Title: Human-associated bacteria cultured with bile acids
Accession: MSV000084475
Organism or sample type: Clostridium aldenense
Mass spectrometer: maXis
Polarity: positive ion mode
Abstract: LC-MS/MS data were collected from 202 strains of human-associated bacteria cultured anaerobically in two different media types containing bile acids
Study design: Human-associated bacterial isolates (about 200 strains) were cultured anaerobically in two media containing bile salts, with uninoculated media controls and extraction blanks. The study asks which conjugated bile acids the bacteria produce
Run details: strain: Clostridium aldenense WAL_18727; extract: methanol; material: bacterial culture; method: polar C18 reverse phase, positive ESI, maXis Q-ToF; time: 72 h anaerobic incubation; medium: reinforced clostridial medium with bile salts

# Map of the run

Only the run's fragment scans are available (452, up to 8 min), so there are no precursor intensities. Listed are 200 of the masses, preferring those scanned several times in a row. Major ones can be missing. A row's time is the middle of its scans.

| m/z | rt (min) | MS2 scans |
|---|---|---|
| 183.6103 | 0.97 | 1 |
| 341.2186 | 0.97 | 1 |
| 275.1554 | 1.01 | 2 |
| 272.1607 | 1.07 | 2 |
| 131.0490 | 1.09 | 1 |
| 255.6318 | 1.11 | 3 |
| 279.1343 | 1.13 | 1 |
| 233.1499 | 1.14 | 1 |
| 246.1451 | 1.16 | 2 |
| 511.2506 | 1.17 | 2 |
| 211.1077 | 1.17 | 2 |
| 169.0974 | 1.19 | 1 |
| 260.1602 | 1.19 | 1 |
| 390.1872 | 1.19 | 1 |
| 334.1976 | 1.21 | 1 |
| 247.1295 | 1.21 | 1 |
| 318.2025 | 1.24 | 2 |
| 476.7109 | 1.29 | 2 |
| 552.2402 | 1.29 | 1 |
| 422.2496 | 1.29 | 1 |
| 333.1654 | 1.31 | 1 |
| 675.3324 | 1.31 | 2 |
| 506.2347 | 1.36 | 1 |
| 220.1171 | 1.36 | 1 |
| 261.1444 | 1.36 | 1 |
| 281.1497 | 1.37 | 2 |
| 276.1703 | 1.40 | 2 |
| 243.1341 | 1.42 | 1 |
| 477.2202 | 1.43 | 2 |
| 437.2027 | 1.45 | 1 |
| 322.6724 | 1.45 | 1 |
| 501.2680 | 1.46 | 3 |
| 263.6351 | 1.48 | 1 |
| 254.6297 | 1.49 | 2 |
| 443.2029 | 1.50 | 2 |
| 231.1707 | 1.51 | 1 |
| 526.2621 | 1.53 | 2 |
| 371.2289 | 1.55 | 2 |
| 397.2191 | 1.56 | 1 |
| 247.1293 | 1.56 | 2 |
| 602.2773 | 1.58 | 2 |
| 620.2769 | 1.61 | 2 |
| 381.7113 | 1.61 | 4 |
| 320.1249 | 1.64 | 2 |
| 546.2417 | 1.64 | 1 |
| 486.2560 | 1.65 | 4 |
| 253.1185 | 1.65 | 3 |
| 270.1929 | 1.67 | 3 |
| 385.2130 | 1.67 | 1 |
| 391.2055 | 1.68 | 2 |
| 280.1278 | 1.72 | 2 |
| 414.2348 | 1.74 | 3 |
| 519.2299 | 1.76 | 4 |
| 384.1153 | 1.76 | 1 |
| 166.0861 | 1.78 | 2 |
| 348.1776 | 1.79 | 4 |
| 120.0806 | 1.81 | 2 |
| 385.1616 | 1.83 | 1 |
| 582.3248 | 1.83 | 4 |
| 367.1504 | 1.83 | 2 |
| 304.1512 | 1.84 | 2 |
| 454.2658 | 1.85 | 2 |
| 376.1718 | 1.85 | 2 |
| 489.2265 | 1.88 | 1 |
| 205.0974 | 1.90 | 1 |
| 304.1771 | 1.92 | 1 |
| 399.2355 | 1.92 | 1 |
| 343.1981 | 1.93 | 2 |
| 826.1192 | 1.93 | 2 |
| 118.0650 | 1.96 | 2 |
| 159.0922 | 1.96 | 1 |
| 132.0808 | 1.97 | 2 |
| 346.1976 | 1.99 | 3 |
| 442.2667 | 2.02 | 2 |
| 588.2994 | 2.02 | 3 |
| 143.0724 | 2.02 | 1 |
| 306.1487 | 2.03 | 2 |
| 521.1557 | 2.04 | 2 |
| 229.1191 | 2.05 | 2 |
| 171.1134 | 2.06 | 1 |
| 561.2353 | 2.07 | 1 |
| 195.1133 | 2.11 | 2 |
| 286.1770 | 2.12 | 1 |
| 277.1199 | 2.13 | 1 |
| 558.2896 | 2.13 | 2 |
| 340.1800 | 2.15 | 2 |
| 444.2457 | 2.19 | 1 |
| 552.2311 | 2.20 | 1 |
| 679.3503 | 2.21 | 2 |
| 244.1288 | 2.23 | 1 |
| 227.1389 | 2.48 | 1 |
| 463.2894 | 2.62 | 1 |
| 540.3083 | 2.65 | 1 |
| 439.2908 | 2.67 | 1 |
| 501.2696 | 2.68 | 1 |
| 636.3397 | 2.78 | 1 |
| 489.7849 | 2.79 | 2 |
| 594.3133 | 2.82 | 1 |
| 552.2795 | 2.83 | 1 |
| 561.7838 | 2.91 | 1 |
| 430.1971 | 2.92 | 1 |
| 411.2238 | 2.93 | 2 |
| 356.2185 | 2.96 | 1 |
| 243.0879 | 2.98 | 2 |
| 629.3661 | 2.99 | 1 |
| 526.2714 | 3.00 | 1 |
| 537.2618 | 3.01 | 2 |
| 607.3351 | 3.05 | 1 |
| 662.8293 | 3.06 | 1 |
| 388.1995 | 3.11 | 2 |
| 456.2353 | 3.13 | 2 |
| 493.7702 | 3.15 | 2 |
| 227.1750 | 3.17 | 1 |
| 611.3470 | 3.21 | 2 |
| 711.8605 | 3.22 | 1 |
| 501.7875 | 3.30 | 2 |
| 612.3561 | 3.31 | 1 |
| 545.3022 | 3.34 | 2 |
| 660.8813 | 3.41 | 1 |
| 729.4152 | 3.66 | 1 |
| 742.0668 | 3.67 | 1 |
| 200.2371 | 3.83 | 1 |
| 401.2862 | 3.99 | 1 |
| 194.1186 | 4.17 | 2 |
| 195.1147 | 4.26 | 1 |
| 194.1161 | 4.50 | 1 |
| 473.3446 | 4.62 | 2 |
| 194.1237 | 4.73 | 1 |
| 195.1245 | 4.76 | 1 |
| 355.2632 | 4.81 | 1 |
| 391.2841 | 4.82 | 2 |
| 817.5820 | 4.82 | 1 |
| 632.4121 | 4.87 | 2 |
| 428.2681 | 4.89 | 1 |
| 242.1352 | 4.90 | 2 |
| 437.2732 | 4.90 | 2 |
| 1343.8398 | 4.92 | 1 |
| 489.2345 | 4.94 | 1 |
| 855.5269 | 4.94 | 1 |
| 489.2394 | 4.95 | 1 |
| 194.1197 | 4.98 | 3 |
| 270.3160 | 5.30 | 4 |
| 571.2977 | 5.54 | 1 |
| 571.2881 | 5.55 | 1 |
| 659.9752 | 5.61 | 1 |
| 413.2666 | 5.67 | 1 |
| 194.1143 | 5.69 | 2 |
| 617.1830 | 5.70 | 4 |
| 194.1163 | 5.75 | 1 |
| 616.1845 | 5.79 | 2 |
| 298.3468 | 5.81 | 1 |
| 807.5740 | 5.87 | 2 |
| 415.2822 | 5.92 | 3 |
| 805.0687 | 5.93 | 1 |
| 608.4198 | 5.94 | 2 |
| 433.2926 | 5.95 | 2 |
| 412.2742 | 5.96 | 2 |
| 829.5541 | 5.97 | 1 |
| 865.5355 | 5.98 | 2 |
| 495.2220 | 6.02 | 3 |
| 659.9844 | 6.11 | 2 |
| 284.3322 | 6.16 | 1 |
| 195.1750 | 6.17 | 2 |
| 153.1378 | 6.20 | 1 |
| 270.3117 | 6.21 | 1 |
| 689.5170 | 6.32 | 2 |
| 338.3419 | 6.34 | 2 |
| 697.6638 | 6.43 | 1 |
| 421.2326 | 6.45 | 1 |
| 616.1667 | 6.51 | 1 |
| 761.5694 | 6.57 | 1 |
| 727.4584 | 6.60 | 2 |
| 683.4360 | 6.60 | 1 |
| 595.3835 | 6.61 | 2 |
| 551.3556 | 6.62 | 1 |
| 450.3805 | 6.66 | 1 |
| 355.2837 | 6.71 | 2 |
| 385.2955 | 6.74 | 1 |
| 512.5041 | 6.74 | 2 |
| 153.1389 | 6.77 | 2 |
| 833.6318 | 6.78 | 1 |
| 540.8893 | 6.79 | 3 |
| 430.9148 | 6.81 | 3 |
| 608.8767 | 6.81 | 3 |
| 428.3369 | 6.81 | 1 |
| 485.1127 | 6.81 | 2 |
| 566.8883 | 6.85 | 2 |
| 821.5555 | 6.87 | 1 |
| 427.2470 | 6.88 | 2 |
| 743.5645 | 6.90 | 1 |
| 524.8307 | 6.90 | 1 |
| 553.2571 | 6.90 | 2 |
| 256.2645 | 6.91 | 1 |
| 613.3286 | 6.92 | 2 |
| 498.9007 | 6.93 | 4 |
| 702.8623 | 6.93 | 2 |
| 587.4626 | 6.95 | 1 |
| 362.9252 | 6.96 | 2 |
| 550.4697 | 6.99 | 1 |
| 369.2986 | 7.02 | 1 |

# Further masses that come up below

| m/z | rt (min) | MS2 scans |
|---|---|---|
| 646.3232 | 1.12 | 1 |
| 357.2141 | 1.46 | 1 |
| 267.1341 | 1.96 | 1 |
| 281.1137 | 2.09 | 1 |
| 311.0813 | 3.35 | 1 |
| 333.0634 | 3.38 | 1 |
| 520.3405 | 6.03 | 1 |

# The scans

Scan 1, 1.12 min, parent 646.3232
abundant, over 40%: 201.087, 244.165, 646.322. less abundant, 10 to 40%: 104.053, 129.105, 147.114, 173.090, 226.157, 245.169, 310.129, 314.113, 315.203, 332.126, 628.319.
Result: Tentatively CSCCC(NC(=O)C(C)NC(=O)C(N)CCC(=O)O)C(=O)NC(C)C(=O)N1CCCC1C(=O)NC(CCCCN)C(=O)O or a related isomer (C27H47N7O9S, [M+H]+). Class: Polypeptides.
Peak formulas, by exact mass:
- m/z 646.322 precursor
- m/z 315.203 C14H27N4O4+
- m/z 244.165 C11H22N3O3+
- m/z 201.087 C8H13N2O4+
- m/z 147.114 C6H15N2O2+
- m/z 104.053 C4H10NS+

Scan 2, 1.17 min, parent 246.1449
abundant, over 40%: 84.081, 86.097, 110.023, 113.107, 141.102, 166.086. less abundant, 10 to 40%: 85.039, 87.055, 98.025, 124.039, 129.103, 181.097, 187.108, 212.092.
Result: Tentatively Asn-Leu, CC(C)CC(NC(=O)C(N)CC(N)=O)C(=O)O or a related isomer (C10H19N3O4, [M+H]+). Class: Carboxylic acids and derivatives.
Peak formulas, by exact mass:
- m/z 187.108 C8H15N2O3+ (C2H5NO lost)
- m/z 181.097 C9H13N2O2+
- m/z 166.086 C9H12NO2+
- m/z 141.102 C7H13N2O+
- m/z 124.039 C6H6NO2+
- m/z 113.107 C6H13N2+
- m/z 110.023 C5H4NO2+
- m/z 98.025 C4H4NO2+
- m/z 87.055 C3H7N2O+
- m/z 86.097 C5H12N+
- m/z 85.039 C3H5N2O+
- m/z 84.081 C5H10N+

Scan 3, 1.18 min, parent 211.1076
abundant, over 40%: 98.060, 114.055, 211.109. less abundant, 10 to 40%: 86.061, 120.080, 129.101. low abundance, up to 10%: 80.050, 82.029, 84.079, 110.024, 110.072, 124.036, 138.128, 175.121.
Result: Tentatively Cyclic-Pro-hyp, O=C1C2CC(O)CN2C(=O)C2CCCN12 or a related isomer (C10H14N2O3, [M+H]+). Class: Carboxylic acids and derivatives.
Peak formulas, by exact mass:
- m/z 211.109 precursor
- m/z 120.080 C8H10N+ (C2H5NO3 lost)
- m/z 114.055 C5H8NO2+ (C5H7NO lost)
- m/z 110.024 C5H4NO2+
- m/z 98.060 C5H8NO+
- m/z 86.061 C4H8NO+
- m/z 82.029 C4H4NO+
- m/z 80.050 C5H6N+

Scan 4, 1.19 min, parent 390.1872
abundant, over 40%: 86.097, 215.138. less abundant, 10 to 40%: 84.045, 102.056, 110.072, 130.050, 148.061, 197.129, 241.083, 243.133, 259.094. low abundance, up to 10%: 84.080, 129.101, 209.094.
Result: Tentatively Leu-Glu-Glu, CC(C)CC(N)C(=O)NC(CCC(=O)O)C(=O)NC(CCC(=O)O)C(=O)O or a related isomer (C16H27N3O8, [M+H]+). Class: Polypeptides.
Peak formulas, by exact mass:
- m/z 259.094 C10H15N2O6+
- m/z 243.133 C11H19N2O4+
- m/z 241.083 C10H13N2O5+
- m/z 215.138 C10H19N2O3+
- m/z 197.129 C10H17N2O2+
- m/z 148.061 C5H10NO4+
- m/z 130.050 C5H8NO3+
- m/z 102.056 C4H8NO2+
- m/z 86.097 C5H12N+
- m/z 84.045 C4H6NO+
Possible structures for C16H27N3O8 [M+H]+ (probability):
- Leu-Glu-Glu, CC(C)CC(N)C(=O)NC(CCC(=O)O)C(=O)NC(CCC(=O)O)C(=O)O 0.40
- Ile-Glu-Glu, CCC(C)C(N)C(=O)NC(CCC(=O)O)C(=O)NC(CCC(=O)O)C(=O)O 0.06
- something else 0.54

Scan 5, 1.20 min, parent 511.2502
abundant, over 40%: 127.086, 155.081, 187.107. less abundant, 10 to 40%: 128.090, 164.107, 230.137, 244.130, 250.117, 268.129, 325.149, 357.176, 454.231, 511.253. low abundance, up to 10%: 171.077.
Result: Tentatively CC(NC(=O)C1CCCN1C(=O)CNC(=O)C1CC(O)CN1C(=O)C1CCCN1C(=O)CN)C(=O)O or a related isomer (C22H34N6O8, [M+H]+). Class: Polypeptides.
Peak formulas, by exact mass:
- m/z 511.253 precursor
- m/z 454.231 C20H32N5O7+ (C2H3NO lost)
- m/z 357.176 C15H25N4O6+
- m/z 325.149 C14H21N4O5+
- m/z 268.129 C12H18N3O4+
- m/z 187.107 C8H15N2O3+
- m/z 171.077 C7H11N2O3+
- m/z 164.107 C10H14NO+
- m/z 155.081 C7H11N2O2+
- m/z 127.086 C6H11N2O+

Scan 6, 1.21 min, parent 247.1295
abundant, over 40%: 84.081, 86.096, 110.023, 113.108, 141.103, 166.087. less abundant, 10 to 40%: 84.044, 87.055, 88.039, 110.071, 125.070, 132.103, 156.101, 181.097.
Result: Tentatively aspartylleucine, CC(C)CC(NC(=O)C(N)CC(=O)O)C(=O)O or a related isomer (C10H18N2O5, [M+H]+). Class: Carboxylic acids and derivatives.
Peak formulas, by exact mass:
- m/z 181.097 C9H13N2O2+
- m/z 166.087 C9H12NO2+
- m/z 156.101 C8H14NO2+ (C2H5NO3 lost)
- m/z 141.103 C7H13N2O+
- m/z 132.103 C6H14NO2+
- m/z 113.108 C6H13N2+
- m/z 110.023 C5H4NO2+
- m/z 88.039 C3H6NO2+
- m/z 87.055 C3H7N2O+
- m/z 86.096 C5H12N+
- m/z 84.081 C5H10N+
- m/z 84.044 C4H6NO+

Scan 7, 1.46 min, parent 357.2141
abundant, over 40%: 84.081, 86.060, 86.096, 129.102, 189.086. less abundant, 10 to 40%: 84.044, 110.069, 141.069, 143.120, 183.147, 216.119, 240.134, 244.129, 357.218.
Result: Tentatively Ile-Pro-Gln, CCC(C)C(N)C(=O)N1CCCC1C(=O)NC(CCC(N)=O)C(=O)O or a related isomer (C16H28N4O5, [M+H]+). A better scan would help confirm this.
Peak formulas, by exact mass:
- m/z 244.129 C10H18N3O4+
- m/z 240.134 C11H18N3O3+
- m/z 189.086 C7H13N2O4+
- m/z 129.102 C6H13N2O+
- m/z 86.096 C5H12N+
- m/z 86.060 C4H8NO+
- m/z 84.081 C5H10N+
- m/z 84.044 C4H6NO+
Possible structures for C16H28N4O5 [M+H]+ (probability):
- Ile-Pro-Gln, CCC(C)C(N)C(=O)N1CCCC1C(=O)NC(CCC(N)=O)C(=O)O 0.31
- Leu-Pro-Gln, CC(C)CC(N)C(=O)N1CCCC1C(=O)NC(CCC(N)=O)C(=O)O 0.16
- something else 0.53

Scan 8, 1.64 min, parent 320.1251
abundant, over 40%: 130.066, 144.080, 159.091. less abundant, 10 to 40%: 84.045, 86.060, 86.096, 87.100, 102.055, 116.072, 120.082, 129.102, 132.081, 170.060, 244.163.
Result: [M+H]+ of C15H17N3O5; probably Tryptophyl-Aspartate, NC(Cc1c[nH]c2ccccc12)C(=O)NC(CC(=O)O)C(=O)O or a near isomer. Class: Carboxylic acids and derivatives.
Peak formulas, by exact mass:
- m/z 170.060 C11H8NO+
- m/z 159.091 C10H11N2+
- m/z 132.081 C9H10N+
- m/z 130.066 C9H8N+
- m/z 129.102 C6H13N2O+
- m/z 102.055 C4H8NO2+
- m/z 86.096 C5H12N+
- m/z 86.060 C4H8NO+
- m/z 84.045 C4H6NO+

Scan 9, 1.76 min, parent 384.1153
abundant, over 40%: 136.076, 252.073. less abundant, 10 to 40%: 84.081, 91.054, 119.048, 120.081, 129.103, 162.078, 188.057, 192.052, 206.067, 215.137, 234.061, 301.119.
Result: [M+H]+ of C14H17N5O8, probably S-N6-succinyladenosine, O=C(O)CC(Nc1ncnc2c1ncn2C1OC(CO)C(O)C1O)C(=O)O. Class: Purine nucleosides.
Peak formulas, by exact mass:
- m/z 252.073 C9H10N5O4+ from *n1cnc2c(NC(CC(=O)O)C(=O)O)ncnc21
- m/z 192.052 C7H6N5O2+
- m/z 188.057 C8H6N5O+
- m/z 162.078 C7H8N5+
- m/z 136.076 C8H10NO+
- m/z 129.103 C6H13N2O+
- m/z 120.081 C8H10N+
- m/z 119.048 C8H7O+
- m/z 91.054 C7H7+
- m/z 84.081 C5H10N+
Possible structures for C14H17N5O8 [M+H]+ (probability):
- S-N6-succinyladenosine, O=C(O)CC(Nc1ncnc2c1ncn2C1OC(CO)C(O)C1O)C(=O)O 0.78
- something else 0.22

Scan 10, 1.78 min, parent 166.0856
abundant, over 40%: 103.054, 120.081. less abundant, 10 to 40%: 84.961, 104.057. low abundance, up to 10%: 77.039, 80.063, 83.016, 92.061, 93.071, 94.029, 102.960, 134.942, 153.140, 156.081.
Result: [M+H]+ of C9H11NO2, probably Phenylalanine, NC(Cc1ccccc1)C(=O)O.
Peak formulas, by exact mass:
- m/z 120.081 C8H10N+ phenylalanine immonium
- m/z 103.054 C8H7+ (CH5NO2 lost)
- m/z 94.029 C5H4NO+ (C4H8O lost)
- m/z 93.071 C7H9+ from *Cc1ccccc1
- m/z 77.039 C6H5+ phenyl
Possible structures for C9H11NO2 [M+H]+ (probability):
- Phenylalanine, NC(Cc1ccccc1)C(=O)O 0.85
- something else 0.15

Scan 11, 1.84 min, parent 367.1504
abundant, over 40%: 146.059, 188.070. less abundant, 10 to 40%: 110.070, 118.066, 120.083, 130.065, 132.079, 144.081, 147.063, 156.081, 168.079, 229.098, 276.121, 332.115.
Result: Tentatively 1-beta-D-Glucopyranosyl-L-tryptophan, NC(Cc1cn(C2OC(CO)C(O)C(O)C2O)c2ccccc12)C(=O)O (C17H22N2O7, [M+H]+). Class: Nucleoside and nucleotide analogues.
Peak formulas, by exact mass:
- m/z 229.098 C13H13N2O2+
- m/z 188.070 C11H10NO2+
- m/z 156.081 C11H10N+
- m/z 146.059 C9H8NO+
- m/z 144.081 C10H10N+
- m/z 130.065 C9H8N+
- m/z 118.066 C8H8N+
Possible structures for C17H22N2O7 [M+H]+ (probability):
- 1-beta-D-Glucopyranosyl-L-tryptophan, NC(Cc1cn(C2OC(CO)C(O)C(O)C2O)c2ccccc12)C(=O)O 0.68
- Tryptophan 2-C-mannoside, NC(Cc1c(C2OC(CO)C(O)C(O)C2O)[nH]c2ccccc12)C(=O)O 0.09
- something else 0.23

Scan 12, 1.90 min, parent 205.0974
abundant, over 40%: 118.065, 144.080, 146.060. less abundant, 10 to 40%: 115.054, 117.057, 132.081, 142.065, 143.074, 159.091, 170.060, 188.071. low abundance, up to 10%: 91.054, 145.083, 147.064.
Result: Neutral formula C11H12N2O2 ([M+H]+); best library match Tryptophan, SMILES NC(Cc1c[nH]c2ccccc12)C(=O)O. Belongs to Indoles and derivatives.
Peak formulas, by exact mass:
- m/z 188.071 C11H10NO2+ (NH3 lost)
- m/z 170.060 C11H8NO+ (H2O + NH3 lost)
- m/z 159.091 C10H11N2+ tryptophan immonium
- m/z 146.060 C9H8NO+ (C2H5NO lost)
- m/z 144.080 C10H10N+ (CH3NO2 lost)
- m/z 142.065 C10H8N+ (CH5NO2 lost)
- m/z 132.081 C9H10N+ from *Cc1c[nH]c2ccccc12
- m/z 118.065 C8H8N+ from *c1c[nH]c2ccccc12
- m/z 117.057 C8H7N+•
- m/z 115.054 C9H7+ (C2H6N2O2 lost)
- m/z 91.054 C7H7+

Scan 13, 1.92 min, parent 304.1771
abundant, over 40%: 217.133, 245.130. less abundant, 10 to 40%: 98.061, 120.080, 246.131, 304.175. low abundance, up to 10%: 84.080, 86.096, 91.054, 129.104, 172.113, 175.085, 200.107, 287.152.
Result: [M+H]+ of C15H21N5O2; probably N=C(N)NCCCC1NC(=O)C(Cc2ccccc2)NC1=O or a near isomer. Class: Carboxylic acids and derivatives.
Peak formulas, by exact mass:
- m/z 304.175 precursor
- m/z 287.152 C15H19N4O2+ (NH3 lost)
- m/z 245.130 C14H17N2O2+ (CH5N3 lost)
- m/z 217.133 C13H17N2O+ (C2H5N3O lost)
- m/z 200.107 C13H14NO+
- m/z 120.080 C8H10N+
- m/z 91.054 C7H7+
- m/z 86.096 C5H12N+
- m/z 84.080 C5H10N+

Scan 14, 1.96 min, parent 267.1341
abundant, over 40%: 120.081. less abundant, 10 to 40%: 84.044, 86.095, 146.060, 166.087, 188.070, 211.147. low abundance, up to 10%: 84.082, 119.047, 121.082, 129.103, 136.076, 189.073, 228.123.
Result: Tentatively H-Thr-Phe-OH, CC(O)C(N)C(=O)NC(Cc1ccccc1)C(=O)O or a related isomer (C13H18N2O4, [M+H]+). Class: Carboxylic acids and derivatives.
Peak formulas, by exact mass:
- m/z 228.123 C11H18NO4+ (C2HN lost)
- m/z 188.070 C11H10NO2+
- m/z 166.087 C9H12NO2+
- m/z 146.060 C9H8NO+
- m/z 136.076 C8H10NO+
- m/z 129.103 C6H13N2O+
- m/z 120.081 C8H10N+
- m/z 84.044 C4H6NO+
Possible structures for C13H18N2O4 [M+H]+ (probability):
- H-Thr-Phe-OH, CC(O)C(N)C(=O)NC(Cc1ccccc1)C(=O)O 0.15
- something else 0.85

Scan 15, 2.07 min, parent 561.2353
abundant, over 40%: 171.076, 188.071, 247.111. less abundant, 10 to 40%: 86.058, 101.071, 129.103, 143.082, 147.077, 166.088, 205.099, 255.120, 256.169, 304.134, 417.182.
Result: Tentatively phosphoramidon, CC(C)CC(NP(=O)(O)OC1OC(C)C(O)C(O)C1O)C(=O)NC(Cc1c[nH]c2ccccc12)C(=O)O or a related isomer (C23H34N3O10P, [M+NH4]+). A better scan would help confirm this.
Peak formulas, by exact mass:
- m/z 417.182 C21H28N3O4P+•
- m/z 256.169 C17H22NO+
- m/z 255.120 C8H19N2O7+
- m/z 205.099 C9H18O3P+
- m/z 188.071 C11H10NO2+
- m/z 171.076 C7H11N2O3+
- m/z 147.077 C5H11N2O3+
- m/z 143.082 C6H11N2O2+
- m/z 129.103 C6H13N2O+
- m/z 101.071 C4H9N2O+
Possible structures for C23H34N3O10P [M+NH4]+ (probability):
- phosphoramidon, CC(C)CC(NP(=O)(O)OC1OC(C)C(O)C(O)C1O)C(=O)NC(Cc1c[nH]c2ccccc12)C(=O)O 0.30
- something else 0.70

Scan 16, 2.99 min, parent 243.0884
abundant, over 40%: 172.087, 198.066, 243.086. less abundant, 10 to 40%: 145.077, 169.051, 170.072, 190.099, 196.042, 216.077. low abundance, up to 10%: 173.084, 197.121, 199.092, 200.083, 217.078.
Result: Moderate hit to lumichrome, Cc1cc2nc3[nH]c(=O)[nH]c(=O)c3nc2cc1C; C12H10N4O2 as [M+H]+. The formula is firmer than the structure. Class: Organoheterocyclic compounds > Pteridines and derivatives.
Peak formulas, by exact mass:
- m/z 243.086 precursor
- m/z 216.077 C11H10N3O2+ (HCN lost)
- m/z 200.083 C11H10N3O+ (HNCO lost)
- m/z 198.066 C11H8N3O+ (CH3NO lost)
- m/z 172.087 C10H10N3+ (C2HNO2 lost)
- m/z 170.072 C10H8N3+ (C2H3NO2 lost)
- m/z 145.077 C9H9N2+ (C3H2N2O2 lost)

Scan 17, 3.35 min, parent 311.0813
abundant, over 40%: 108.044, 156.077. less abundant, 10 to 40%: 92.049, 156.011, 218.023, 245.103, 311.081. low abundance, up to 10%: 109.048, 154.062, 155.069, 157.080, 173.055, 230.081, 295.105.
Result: [M+H]+ of C12H14N4O4S, probably Sulfadimethoxine, COc1cc(NS(=O)(=O)c2ccc(N)cc2)nc(OC)n1. Class: Benzene and substituted derivatives.
Peak formulas, by exact mass:
- m/z 311.081 precursor
- m/z 245.103 C12H13N4O2+ (H2O2S lost)
- m/z 218.023 C6H8N3O4S+ from *S(=O)(=O)Nc1cc(OC)nc(OC)n1
- m/z 173.055 C6H9N2O4+
- m/z 156.077 C6H10N3O2+ from *Nc1cc(OC)nc(OC)n1
- m/z 156.011 C6H6NO2S+ from *S(=O)(=O)c1ccc(N)cc1
- m/z 155.069 C8H11O3+
- m/z 108.044 C6H6NO+
- m/z 92.049 C6H6N+ from *c1ccc(N)cc1
Possible structures for C12H14N4O4S [M+H]+ (probability):
- Sulfadimethoxine, COc1cc(NS(=O)(=O)c2ccc(N)cc2)nc(OC)n1 0.78
- sulphamoprine, COc1cc(OC)nc(NS(=O)(=O)c2ccc(N)cc2)n1 0.09
- Sulfadoxine, COc1ncnc(NS(=O)(=O)c2ccc(N)cc2)c1OC 0.05
- something else 0.08

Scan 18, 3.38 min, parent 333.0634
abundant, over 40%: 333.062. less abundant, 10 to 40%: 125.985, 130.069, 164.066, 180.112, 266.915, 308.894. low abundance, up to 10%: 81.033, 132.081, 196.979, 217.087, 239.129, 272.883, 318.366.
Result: Appears at about the same time as scan 17, and together they fit one molecule, C12H14N4O4S, as [M+H]+ there and [M+Na]+ here. From this scan alone: Tentatively Sulfadoxine, COc1ncnc(NS(=O)(=O)c2ccc(N)cc2)c1OC (C12H14N4O4S, [M+Na]+). This ion alone may not settle the call.
Peak formulas, by exact mass:
- m/z 333.062 precursor
- m/z 180.112 C9H14N3O+
- m/z 164.066 C4H10N3O4+
- m/z 132.081 C9H10N+
- m/z 130.069 C6H12NS+
- m/z 125.985 CH4NO4S+
- m/z 81.033 C5H5O+

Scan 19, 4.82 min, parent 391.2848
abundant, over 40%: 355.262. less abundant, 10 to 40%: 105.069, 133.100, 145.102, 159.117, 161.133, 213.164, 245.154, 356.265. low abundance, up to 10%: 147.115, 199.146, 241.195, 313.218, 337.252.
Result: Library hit: cholic acid; C24H40O5; [M+H-H2O]+; C1CC(C(C)CCC(=O)O)C2(C)C(O)CC3C(C(O)CC4CC(O)CCC43C)C12. Alternative with the same formula: CC(CCC(=O)O)C1CCC2(O)C3C(O)CC4CC(O)CCC4(C)C3CCC12C. Belongs to Lipids and lipid-like molecules > Steroids and steroid derivatives.
Peak formulas, by exact mass:
- m/z 355.262 C24H35O2+ (2 H2O lost)
- m/z 337.252 C24H33O+ (3 H2O lost)
- m/z 245.154 C16H21O2+
- m/z 241.195 C18H25+
- m/z 213.164 C16H21+
- m/z 161.133 C12H17+
- m/z 159.117 C12H15+
- m/z 145.102 C11H13+
- m/z 133.100 C10H13+
- m/z 105.069 C8H9+

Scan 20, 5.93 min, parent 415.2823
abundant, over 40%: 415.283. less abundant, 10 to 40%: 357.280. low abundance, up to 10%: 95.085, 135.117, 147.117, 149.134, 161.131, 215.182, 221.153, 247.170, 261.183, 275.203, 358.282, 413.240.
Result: C24H40O4, [M+Na]+: ChenoDeoxyCholic acid or an isomer (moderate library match). CC(CCC(=O)O)C1CCC2C3C(O)CC4CC(O)CCC4(C)C3CCC12C The spectrum does not separate it from Deoxycholic acid (CC(CCC(=O)O)C1CCC2C3CCC4CC(O)CCC4(C)C3CC(O)C12C). (Lipids and lipid-like molecules > Steroids and steroid derivatives).
Peak formulas, by exact mass:
- m/z 415.283 precursor
- m/z 357.280 C24H37O2+
- m/z 261.183 C15H26NaO2+
- m/z 247.170 C16H23O2+
- m/z 221.153 C14H21O2+
- m/z 161.131 C12H17+
- m/z 147.117 C11H15+
- m/z 135.117 C10H15+
- m/z 95.085 C7H11+

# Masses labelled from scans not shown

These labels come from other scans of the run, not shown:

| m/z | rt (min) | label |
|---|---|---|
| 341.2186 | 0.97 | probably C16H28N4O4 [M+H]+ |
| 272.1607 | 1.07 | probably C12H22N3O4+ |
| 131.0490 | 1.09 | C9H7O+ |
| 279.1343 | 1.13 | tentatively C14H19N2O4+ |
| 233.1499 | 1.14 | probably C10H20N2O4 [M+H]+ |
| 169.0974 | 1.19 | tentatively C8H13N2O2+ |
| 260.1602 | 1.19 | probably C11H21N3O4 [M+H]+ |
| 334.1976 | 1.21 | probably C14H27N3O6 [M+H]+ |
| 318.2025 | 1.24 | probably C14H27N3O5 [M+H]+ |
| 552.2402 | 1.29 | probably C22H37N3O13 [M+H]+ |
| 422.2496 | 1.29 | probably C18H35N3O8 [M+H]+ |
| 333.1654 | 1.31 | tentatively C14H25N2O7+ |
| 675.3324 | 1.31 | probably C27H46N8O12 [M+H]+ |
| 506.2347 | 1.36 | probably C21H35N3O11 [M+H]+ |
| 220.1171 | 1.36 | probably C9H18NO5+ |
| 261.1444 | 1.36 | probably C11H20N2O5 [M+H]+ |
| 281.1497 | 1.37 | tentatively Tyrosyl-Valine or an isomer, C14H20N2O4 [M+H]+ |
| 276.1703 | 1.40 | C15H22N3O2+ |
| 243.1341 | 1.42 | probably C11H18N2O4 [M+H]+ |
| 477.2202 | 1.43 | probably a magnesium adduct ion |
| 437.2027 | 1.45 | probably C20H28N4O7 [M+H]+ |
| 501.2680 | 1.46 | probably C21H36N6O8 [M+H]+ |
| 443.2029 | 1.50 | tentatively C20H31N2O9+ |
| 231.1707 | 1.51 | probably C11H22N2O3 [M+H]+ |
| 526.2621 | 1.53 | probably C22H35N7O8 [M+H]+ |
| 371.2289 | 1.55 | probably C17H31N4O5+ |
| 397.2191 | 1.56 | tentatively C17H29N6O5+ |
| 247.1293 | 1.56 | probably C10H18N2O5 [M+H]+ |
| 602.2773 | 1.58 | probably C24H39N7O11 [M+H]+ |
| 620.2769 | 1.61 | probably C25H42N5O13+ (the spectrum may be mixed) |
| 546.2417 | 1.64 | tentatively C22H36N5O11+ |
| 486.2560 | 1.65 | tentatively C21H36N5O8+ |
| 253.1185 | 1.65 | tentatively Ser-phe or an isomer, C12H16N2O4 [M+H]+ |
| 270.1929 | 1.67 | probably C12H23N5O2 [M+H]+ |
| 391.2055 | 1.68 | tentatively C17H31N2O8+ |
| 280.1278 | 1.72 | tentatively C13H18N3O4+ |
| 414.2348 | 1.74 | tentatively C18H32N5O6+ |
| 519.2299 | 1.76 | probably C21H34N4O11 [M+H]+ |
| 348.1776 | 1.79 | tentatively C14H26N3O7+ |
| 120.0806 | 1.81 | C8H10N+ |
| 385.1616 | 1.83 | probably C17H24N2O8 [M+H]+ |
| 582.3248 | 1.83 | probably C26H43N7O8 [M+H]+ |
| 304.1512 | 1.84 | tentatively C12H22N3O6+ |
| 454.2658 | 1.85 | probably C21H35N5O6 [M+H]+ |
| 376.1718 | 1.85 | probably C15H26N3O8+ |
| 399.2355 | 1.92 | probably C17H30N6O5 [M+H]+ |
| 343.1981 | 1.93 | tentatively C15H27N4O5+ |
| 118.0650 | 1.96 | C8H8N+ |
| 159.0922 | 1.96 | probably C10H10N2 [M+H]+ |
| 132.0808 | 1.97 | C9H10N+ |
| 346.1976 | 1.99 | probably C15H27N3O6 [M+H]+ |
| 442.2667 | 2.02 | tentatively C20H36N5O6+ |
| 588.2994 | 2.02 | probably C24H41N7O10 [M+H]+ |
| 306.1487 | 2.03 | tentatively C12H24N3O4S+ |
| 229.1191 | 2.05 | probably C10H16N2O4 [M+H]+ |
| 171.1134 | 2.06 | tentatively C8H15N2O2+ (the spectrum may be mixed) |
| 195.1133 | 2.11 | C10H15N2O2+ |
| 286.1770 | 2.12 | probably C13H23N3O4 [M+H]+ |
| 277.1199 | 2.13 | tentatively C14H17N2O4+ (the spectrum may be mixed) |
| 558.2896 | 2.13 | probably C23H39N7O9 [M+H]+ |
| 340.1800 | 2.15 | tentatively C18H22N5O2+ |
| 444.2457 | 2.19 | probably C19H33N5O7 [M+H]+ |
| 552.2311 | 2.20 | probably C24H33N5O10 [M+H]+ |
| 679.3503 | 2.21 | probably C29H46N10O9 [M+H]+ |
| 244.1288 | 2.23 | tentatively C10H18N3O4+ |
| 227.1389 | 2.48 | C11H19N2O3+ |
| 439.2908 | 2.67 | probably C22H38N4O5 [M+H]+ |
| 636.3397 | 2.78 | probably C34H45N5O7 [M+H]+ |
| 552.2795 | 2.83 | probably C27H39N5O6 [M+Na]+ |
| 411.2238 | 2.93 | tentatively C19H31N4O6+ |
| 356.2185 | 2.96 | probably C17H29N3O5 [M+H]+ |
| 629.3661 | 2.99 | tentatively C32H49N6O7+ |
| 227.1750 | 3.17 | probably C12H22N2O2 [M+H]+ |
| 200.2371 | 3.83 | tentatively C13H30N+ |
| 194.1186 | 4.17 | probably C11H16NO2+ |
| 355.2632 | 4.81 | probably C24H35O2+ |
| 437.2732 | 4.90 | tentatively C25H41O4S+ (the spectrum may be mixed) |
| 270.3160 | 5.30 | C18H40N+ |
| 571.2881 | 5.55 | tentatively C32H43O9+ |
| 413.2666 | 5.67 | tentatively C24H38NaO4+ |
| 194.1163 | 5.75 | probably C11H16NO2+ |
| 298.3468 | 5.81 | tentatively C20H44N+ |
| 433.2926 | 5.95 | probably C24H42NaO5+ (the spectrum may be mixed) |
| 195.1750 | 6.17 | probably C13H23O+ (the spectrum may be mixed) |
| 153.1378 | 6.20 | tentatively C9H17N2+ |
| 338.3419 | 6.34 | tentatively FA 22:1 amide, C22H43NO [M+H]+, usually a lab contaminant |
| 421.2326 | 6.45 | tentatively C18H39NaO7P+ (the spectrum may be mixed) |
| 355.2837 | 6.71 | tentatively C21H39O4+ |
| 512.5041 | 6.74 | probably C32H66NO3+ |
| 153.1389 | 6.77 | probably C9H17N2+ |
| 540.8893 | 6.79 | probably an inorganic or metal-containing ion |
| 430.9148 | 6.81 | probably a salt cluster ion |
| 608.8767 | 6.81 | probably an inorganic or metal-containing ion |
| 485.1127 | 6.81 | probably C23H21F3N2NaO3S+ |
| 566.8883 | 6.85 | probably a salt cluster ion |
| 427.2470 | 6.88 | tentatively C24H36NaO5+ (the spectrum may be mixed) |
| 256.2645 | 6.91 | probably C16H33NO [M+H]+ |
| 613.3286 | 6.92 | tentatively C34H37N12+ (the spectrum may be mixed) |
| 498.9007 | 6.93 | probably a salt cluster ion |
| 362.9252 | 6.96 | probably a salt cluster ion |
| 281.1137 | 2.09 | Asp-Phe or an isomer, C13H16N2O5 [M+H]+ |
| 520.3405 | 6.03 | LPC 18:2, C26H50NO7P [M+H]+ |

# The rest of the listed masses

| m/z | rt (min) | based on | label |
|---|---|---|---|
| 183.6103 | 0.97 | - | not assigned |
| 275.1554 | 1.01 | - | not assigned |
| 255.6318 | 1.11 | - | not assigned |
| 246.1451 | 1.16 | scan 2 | tentatively Asn-Leu or an isomer, C10H19N3O4 [M+H]+ |
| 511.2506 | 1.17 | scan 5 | tentatively CC(NC(=O)C1CCCN1C(=O)CNC(=O)C1CC(O)CN1C(=O)C1CCCN1C(=O)CN)C(=O)O or an isomer, C22H34N6O8 [M+H]+ |
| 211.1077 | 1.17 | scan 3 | tentatively Cyclic-Pro-hyp or an isomer, C10H14N2O3 [M+H]+ |
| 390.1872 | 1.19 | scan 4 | tentatively Leu-Glu-Glu or an isomer, C16H27N3O8 [M+H]+ |
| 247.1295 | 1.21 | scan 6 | tentatively aspartylleucine or an isomer, C10H18N2O5 [M+H]+ |
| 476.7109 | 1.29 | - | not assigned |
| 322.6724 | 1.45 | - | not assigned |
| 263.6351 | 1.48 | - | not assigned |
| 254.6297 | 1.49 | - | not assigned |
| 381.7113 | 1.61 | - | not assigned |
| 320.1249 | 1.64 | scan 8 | likely Tryptophyl-Aspartate or an isomer, C15H17N3O5 [M+H]+ |
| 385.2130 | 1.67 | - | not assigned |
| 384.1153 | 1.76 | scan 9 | likely S-N6-succinyladenosine, C14H17N5O8 [M+H]+ |
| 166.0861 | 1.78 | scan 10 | likely Phenylalanine, C9H11NO2 [M+H]+ |
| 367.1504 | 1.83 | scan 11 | tentatively 1-beta-D-Glucopyranosyl-L-tryptophan, C17H22N2O7 [M+H]+ |
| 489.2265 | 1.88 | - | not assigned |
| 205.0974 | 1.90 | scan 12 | putatively Tryptophan, C11H12N2O2 [M+H]+ |
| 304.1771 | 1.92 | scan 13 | likely N=C(N)NCCCC1NC(=O)C(Cc2ccccc2)NC1=O or an isomer, C15H21N5O2 [M+H]+ |
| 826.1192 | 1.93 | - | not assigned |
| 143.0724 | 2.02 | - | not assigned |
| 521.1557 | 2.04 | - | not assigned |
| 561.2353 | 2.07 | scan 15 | tentatively phosphoramidon or an isomer, C23H34N3O10P [M+NH4]+ |
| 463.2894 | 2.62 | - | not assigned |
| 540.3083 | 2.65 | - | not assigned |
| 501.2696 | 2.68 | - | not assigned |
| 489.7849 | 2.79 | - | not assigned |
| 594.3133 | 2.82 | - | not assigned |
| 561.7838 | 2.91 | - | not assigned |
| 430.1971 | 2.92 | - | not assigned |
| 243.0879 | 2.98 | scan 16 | tentatively lumichrome or an isomer, C12H10N4O2 [M+H]+ |
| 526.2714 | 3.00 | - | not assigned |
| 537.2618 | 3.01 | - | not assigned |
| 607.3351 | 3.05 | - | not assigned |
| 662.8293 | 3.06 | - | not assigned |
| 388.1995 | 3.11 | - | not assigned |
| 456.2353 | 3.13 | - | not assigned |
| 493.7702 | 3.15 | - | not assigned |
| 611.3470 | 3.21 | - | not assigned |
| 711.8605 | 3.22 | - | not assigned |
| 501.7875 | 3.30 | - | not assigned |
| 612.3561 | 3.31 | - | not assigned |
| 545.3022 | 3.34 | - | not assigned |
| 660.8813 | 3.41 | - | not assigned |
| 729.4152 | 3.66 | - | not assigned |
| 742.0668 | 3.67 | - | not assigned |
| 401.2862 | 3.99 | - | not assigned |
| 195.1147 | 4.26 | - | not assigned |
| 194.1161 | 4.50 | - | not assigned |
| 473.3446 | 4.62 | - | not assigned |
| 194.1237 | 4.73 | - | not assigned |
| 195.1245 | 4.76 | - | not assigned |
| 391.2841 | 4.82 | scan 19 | putatively cholic acid or an isomer, C24H40O5 [M+H-H2O]+ |
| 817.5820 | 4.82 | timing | probably [2M+H]+ of the molecule that gives 391.2841 (putatively cholic acid or an isomer) |
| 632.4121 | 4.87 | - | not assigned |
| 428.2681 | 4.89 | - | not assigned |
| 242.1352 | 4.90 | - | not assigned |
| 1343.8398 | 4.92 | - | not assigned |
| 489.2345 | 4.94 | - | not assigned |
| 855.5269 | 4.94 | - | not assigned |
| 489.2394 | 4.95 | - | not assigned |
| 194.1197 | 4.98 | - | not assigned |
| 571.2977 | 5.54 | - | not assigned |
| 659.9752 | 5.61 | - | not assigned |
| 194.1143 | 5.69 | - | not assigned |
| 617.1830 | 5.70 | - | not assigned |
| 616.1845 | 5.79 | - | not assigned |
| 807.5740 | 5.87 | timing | probably [2M+Na]+ of the molecule that gives 415.2822 (tentatively ChenoDeoxyCholic acid or an isomer) |
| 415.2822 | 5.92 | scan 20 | tentatively ChenoDeoxyCholic acid or an isomer, C24H40O4 [M+Na]+ |
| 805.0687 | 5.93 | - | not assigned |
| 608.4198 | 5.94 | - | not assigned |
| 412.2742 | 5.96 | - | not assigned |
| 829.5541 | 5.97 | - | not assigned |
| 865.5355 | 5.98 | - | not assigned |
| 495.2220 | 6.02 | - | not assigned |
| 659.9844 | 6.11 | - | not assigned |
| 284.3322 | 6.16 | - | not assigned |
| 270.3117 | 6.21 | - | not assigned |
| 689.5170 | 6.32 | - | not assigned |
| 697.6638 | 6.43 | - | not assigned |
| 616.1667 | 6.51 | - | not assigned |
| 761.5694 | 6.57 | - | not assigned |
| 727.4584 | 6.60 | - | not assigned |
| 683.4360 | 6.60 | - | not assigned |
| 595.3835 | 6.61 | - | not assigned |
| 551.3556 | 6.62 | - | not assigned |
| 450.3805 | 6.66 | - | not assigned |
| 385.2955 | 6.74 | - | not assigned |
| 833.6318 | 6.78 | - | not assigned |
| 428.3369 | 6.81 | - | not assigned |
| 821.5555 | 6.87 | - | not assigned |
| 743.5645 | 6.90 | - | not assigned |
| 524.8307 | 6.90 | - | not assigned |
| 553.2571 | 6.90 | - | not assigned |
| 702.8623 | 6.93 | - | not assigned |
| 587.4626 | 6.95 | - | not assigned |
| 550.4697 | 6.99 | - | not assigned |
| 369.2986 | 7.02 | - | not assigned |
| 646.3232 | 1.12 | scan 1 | tentatively CSCCC(NC(=O)C(C)NC(=O)C(N)CCC(=O)O)C(=O)NC(C)C(=O)N1CCCC1C(=O)NC(CCCCN)C(=O)O or an isomer, C27H47N7O9S [M+H]+ |
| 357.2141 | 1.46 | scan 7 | tentatively Ile-Pro-Gln or an isomer, C16H28N4O5 [M+H]+ |
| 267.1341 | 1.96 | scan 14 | tentatively H-Thr-Phe-OH or an isomer, C13H18N2O4 [M+H]+ |
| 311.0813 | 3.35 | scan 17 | likely Sulfadimethoxine, C12H14N4O4S [M+H]+, often an added standard |
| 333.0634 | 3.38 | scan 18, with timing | tentatively Sulfadoxine, C12H14N4O4S [M+Na]+, often an added standard, though it may just be [M+Na]+ of the molecule that gives 311.0813 (likely Sulfadimethoxine), often an added standard |

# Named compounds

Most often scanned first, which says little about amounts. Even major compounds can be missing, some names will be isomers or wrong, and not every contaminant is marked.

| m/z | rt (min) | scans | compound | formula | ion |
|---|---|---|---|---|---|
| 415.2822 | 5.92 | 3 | tentatively ChenoDeoxyCholic acid or an isomer | C24H40O4 | [M+Na]+ |
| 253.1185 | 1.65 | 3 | tentatively Ser-phe or an isomer | C12H16N2O4 | [M+H]+ |
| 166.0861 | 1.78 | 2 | likely Phenylalanine | C9H11NO2 | [M+H]+ |
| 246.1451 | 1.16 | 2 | tentatively Asn-Leu or an isomer | C10H19N3O4 | [M+H]+ |
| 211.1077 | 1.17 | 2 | tentatively Cyclic-Pro-hyp or an isomer | C10H14N2O3 | [M+H]+ |
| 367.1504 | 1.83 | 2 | tentatively 1-beta-D-Glucopyranosyl-L-tryptophan | C17H22N2O7 | [M+H]+ |
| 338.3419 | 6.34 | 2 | tentatively FA 22:1 amide, usually a lab contaminant | C22H43NO | [M+H]+ |
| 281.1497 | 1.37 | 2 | tentatively Tyrosyl-Valine or an isomer | C14H20N2O4 | [M+H]+ |
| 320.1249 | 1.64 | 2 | likely Tryptophyl-Aspartate or an isomer | C15H17N3O5 | [M+H]+ |
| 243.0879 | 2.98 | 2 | tentatively lumichrome or an isomer | C12H10N4O2 | [M+H]+ |
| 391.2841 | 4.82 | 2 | putatively cholic acid or an isomer | C24H40O5 | [M+H-H2O]+ |
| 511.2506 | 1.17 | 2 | tentatively CC(NC(=O)C1CCCN1C(=O)CNC(=O)C1CC(O)CN1C(=O)C1CCCN1C(=O)CN)C(=O)O or an isomer | C22H34N6O8 | [M+H]+ |
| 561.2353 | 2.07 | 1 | tentatively phosphoramidon or an isomer | C23H34N3O10P | [M+NH4]+ |
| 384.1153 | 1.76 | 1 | likely S-N6-succinyladenosine | C14H17N5O8 | [M+H]+ |
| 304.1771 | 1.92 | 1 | likely N=C(N)NCCCC1NC(=O)C(Cc2ccccc2)NC1=O or an isomer | C15H21N5O2 | [M+H]+ |
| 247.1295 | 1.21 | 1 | tentatively aspartylleucine or an isomer | C10H18N2O5 | [M+H]+ |
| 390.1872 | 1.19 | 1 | tentatively Leu-Glu-Glu or an isomer | C16H27N3O8 | [M+H]+ |
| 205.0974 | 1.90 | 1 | putatively Tryptophan | C11H12N2O2 | [M+H]+ |
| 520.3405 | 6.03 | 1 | LPC 18:2 | C26H50NO7P | [M+H]+ |
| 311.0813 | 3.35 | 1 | likely Sulfadimethoxine, often an added standard | C12H14N4O4S | [M+H]+ |
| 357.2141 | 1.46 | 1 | tentatively Ile-Pro-Gln or an isomer | C16H28N4O5 | [M+H]+ |
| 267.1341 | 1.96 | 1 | tentatively H-Thr-Phe-OH or an isomer | C13H18N2O4 | [M+H]+ |
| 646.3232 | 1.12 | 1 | tentatively CSCCC(NC(=O)C(C)NC(=O)C(N)CCC(=O)O)C(=O)NC(C)C(=O)N1CCCC1C(=O)NC(CCCCN)C(=O)O or an isomer | C27H47N7O9S | [M+H]+ |
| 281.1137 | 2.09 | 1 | Asp-Phe or an isomer | C13H16N2O5 | [M+H]+ |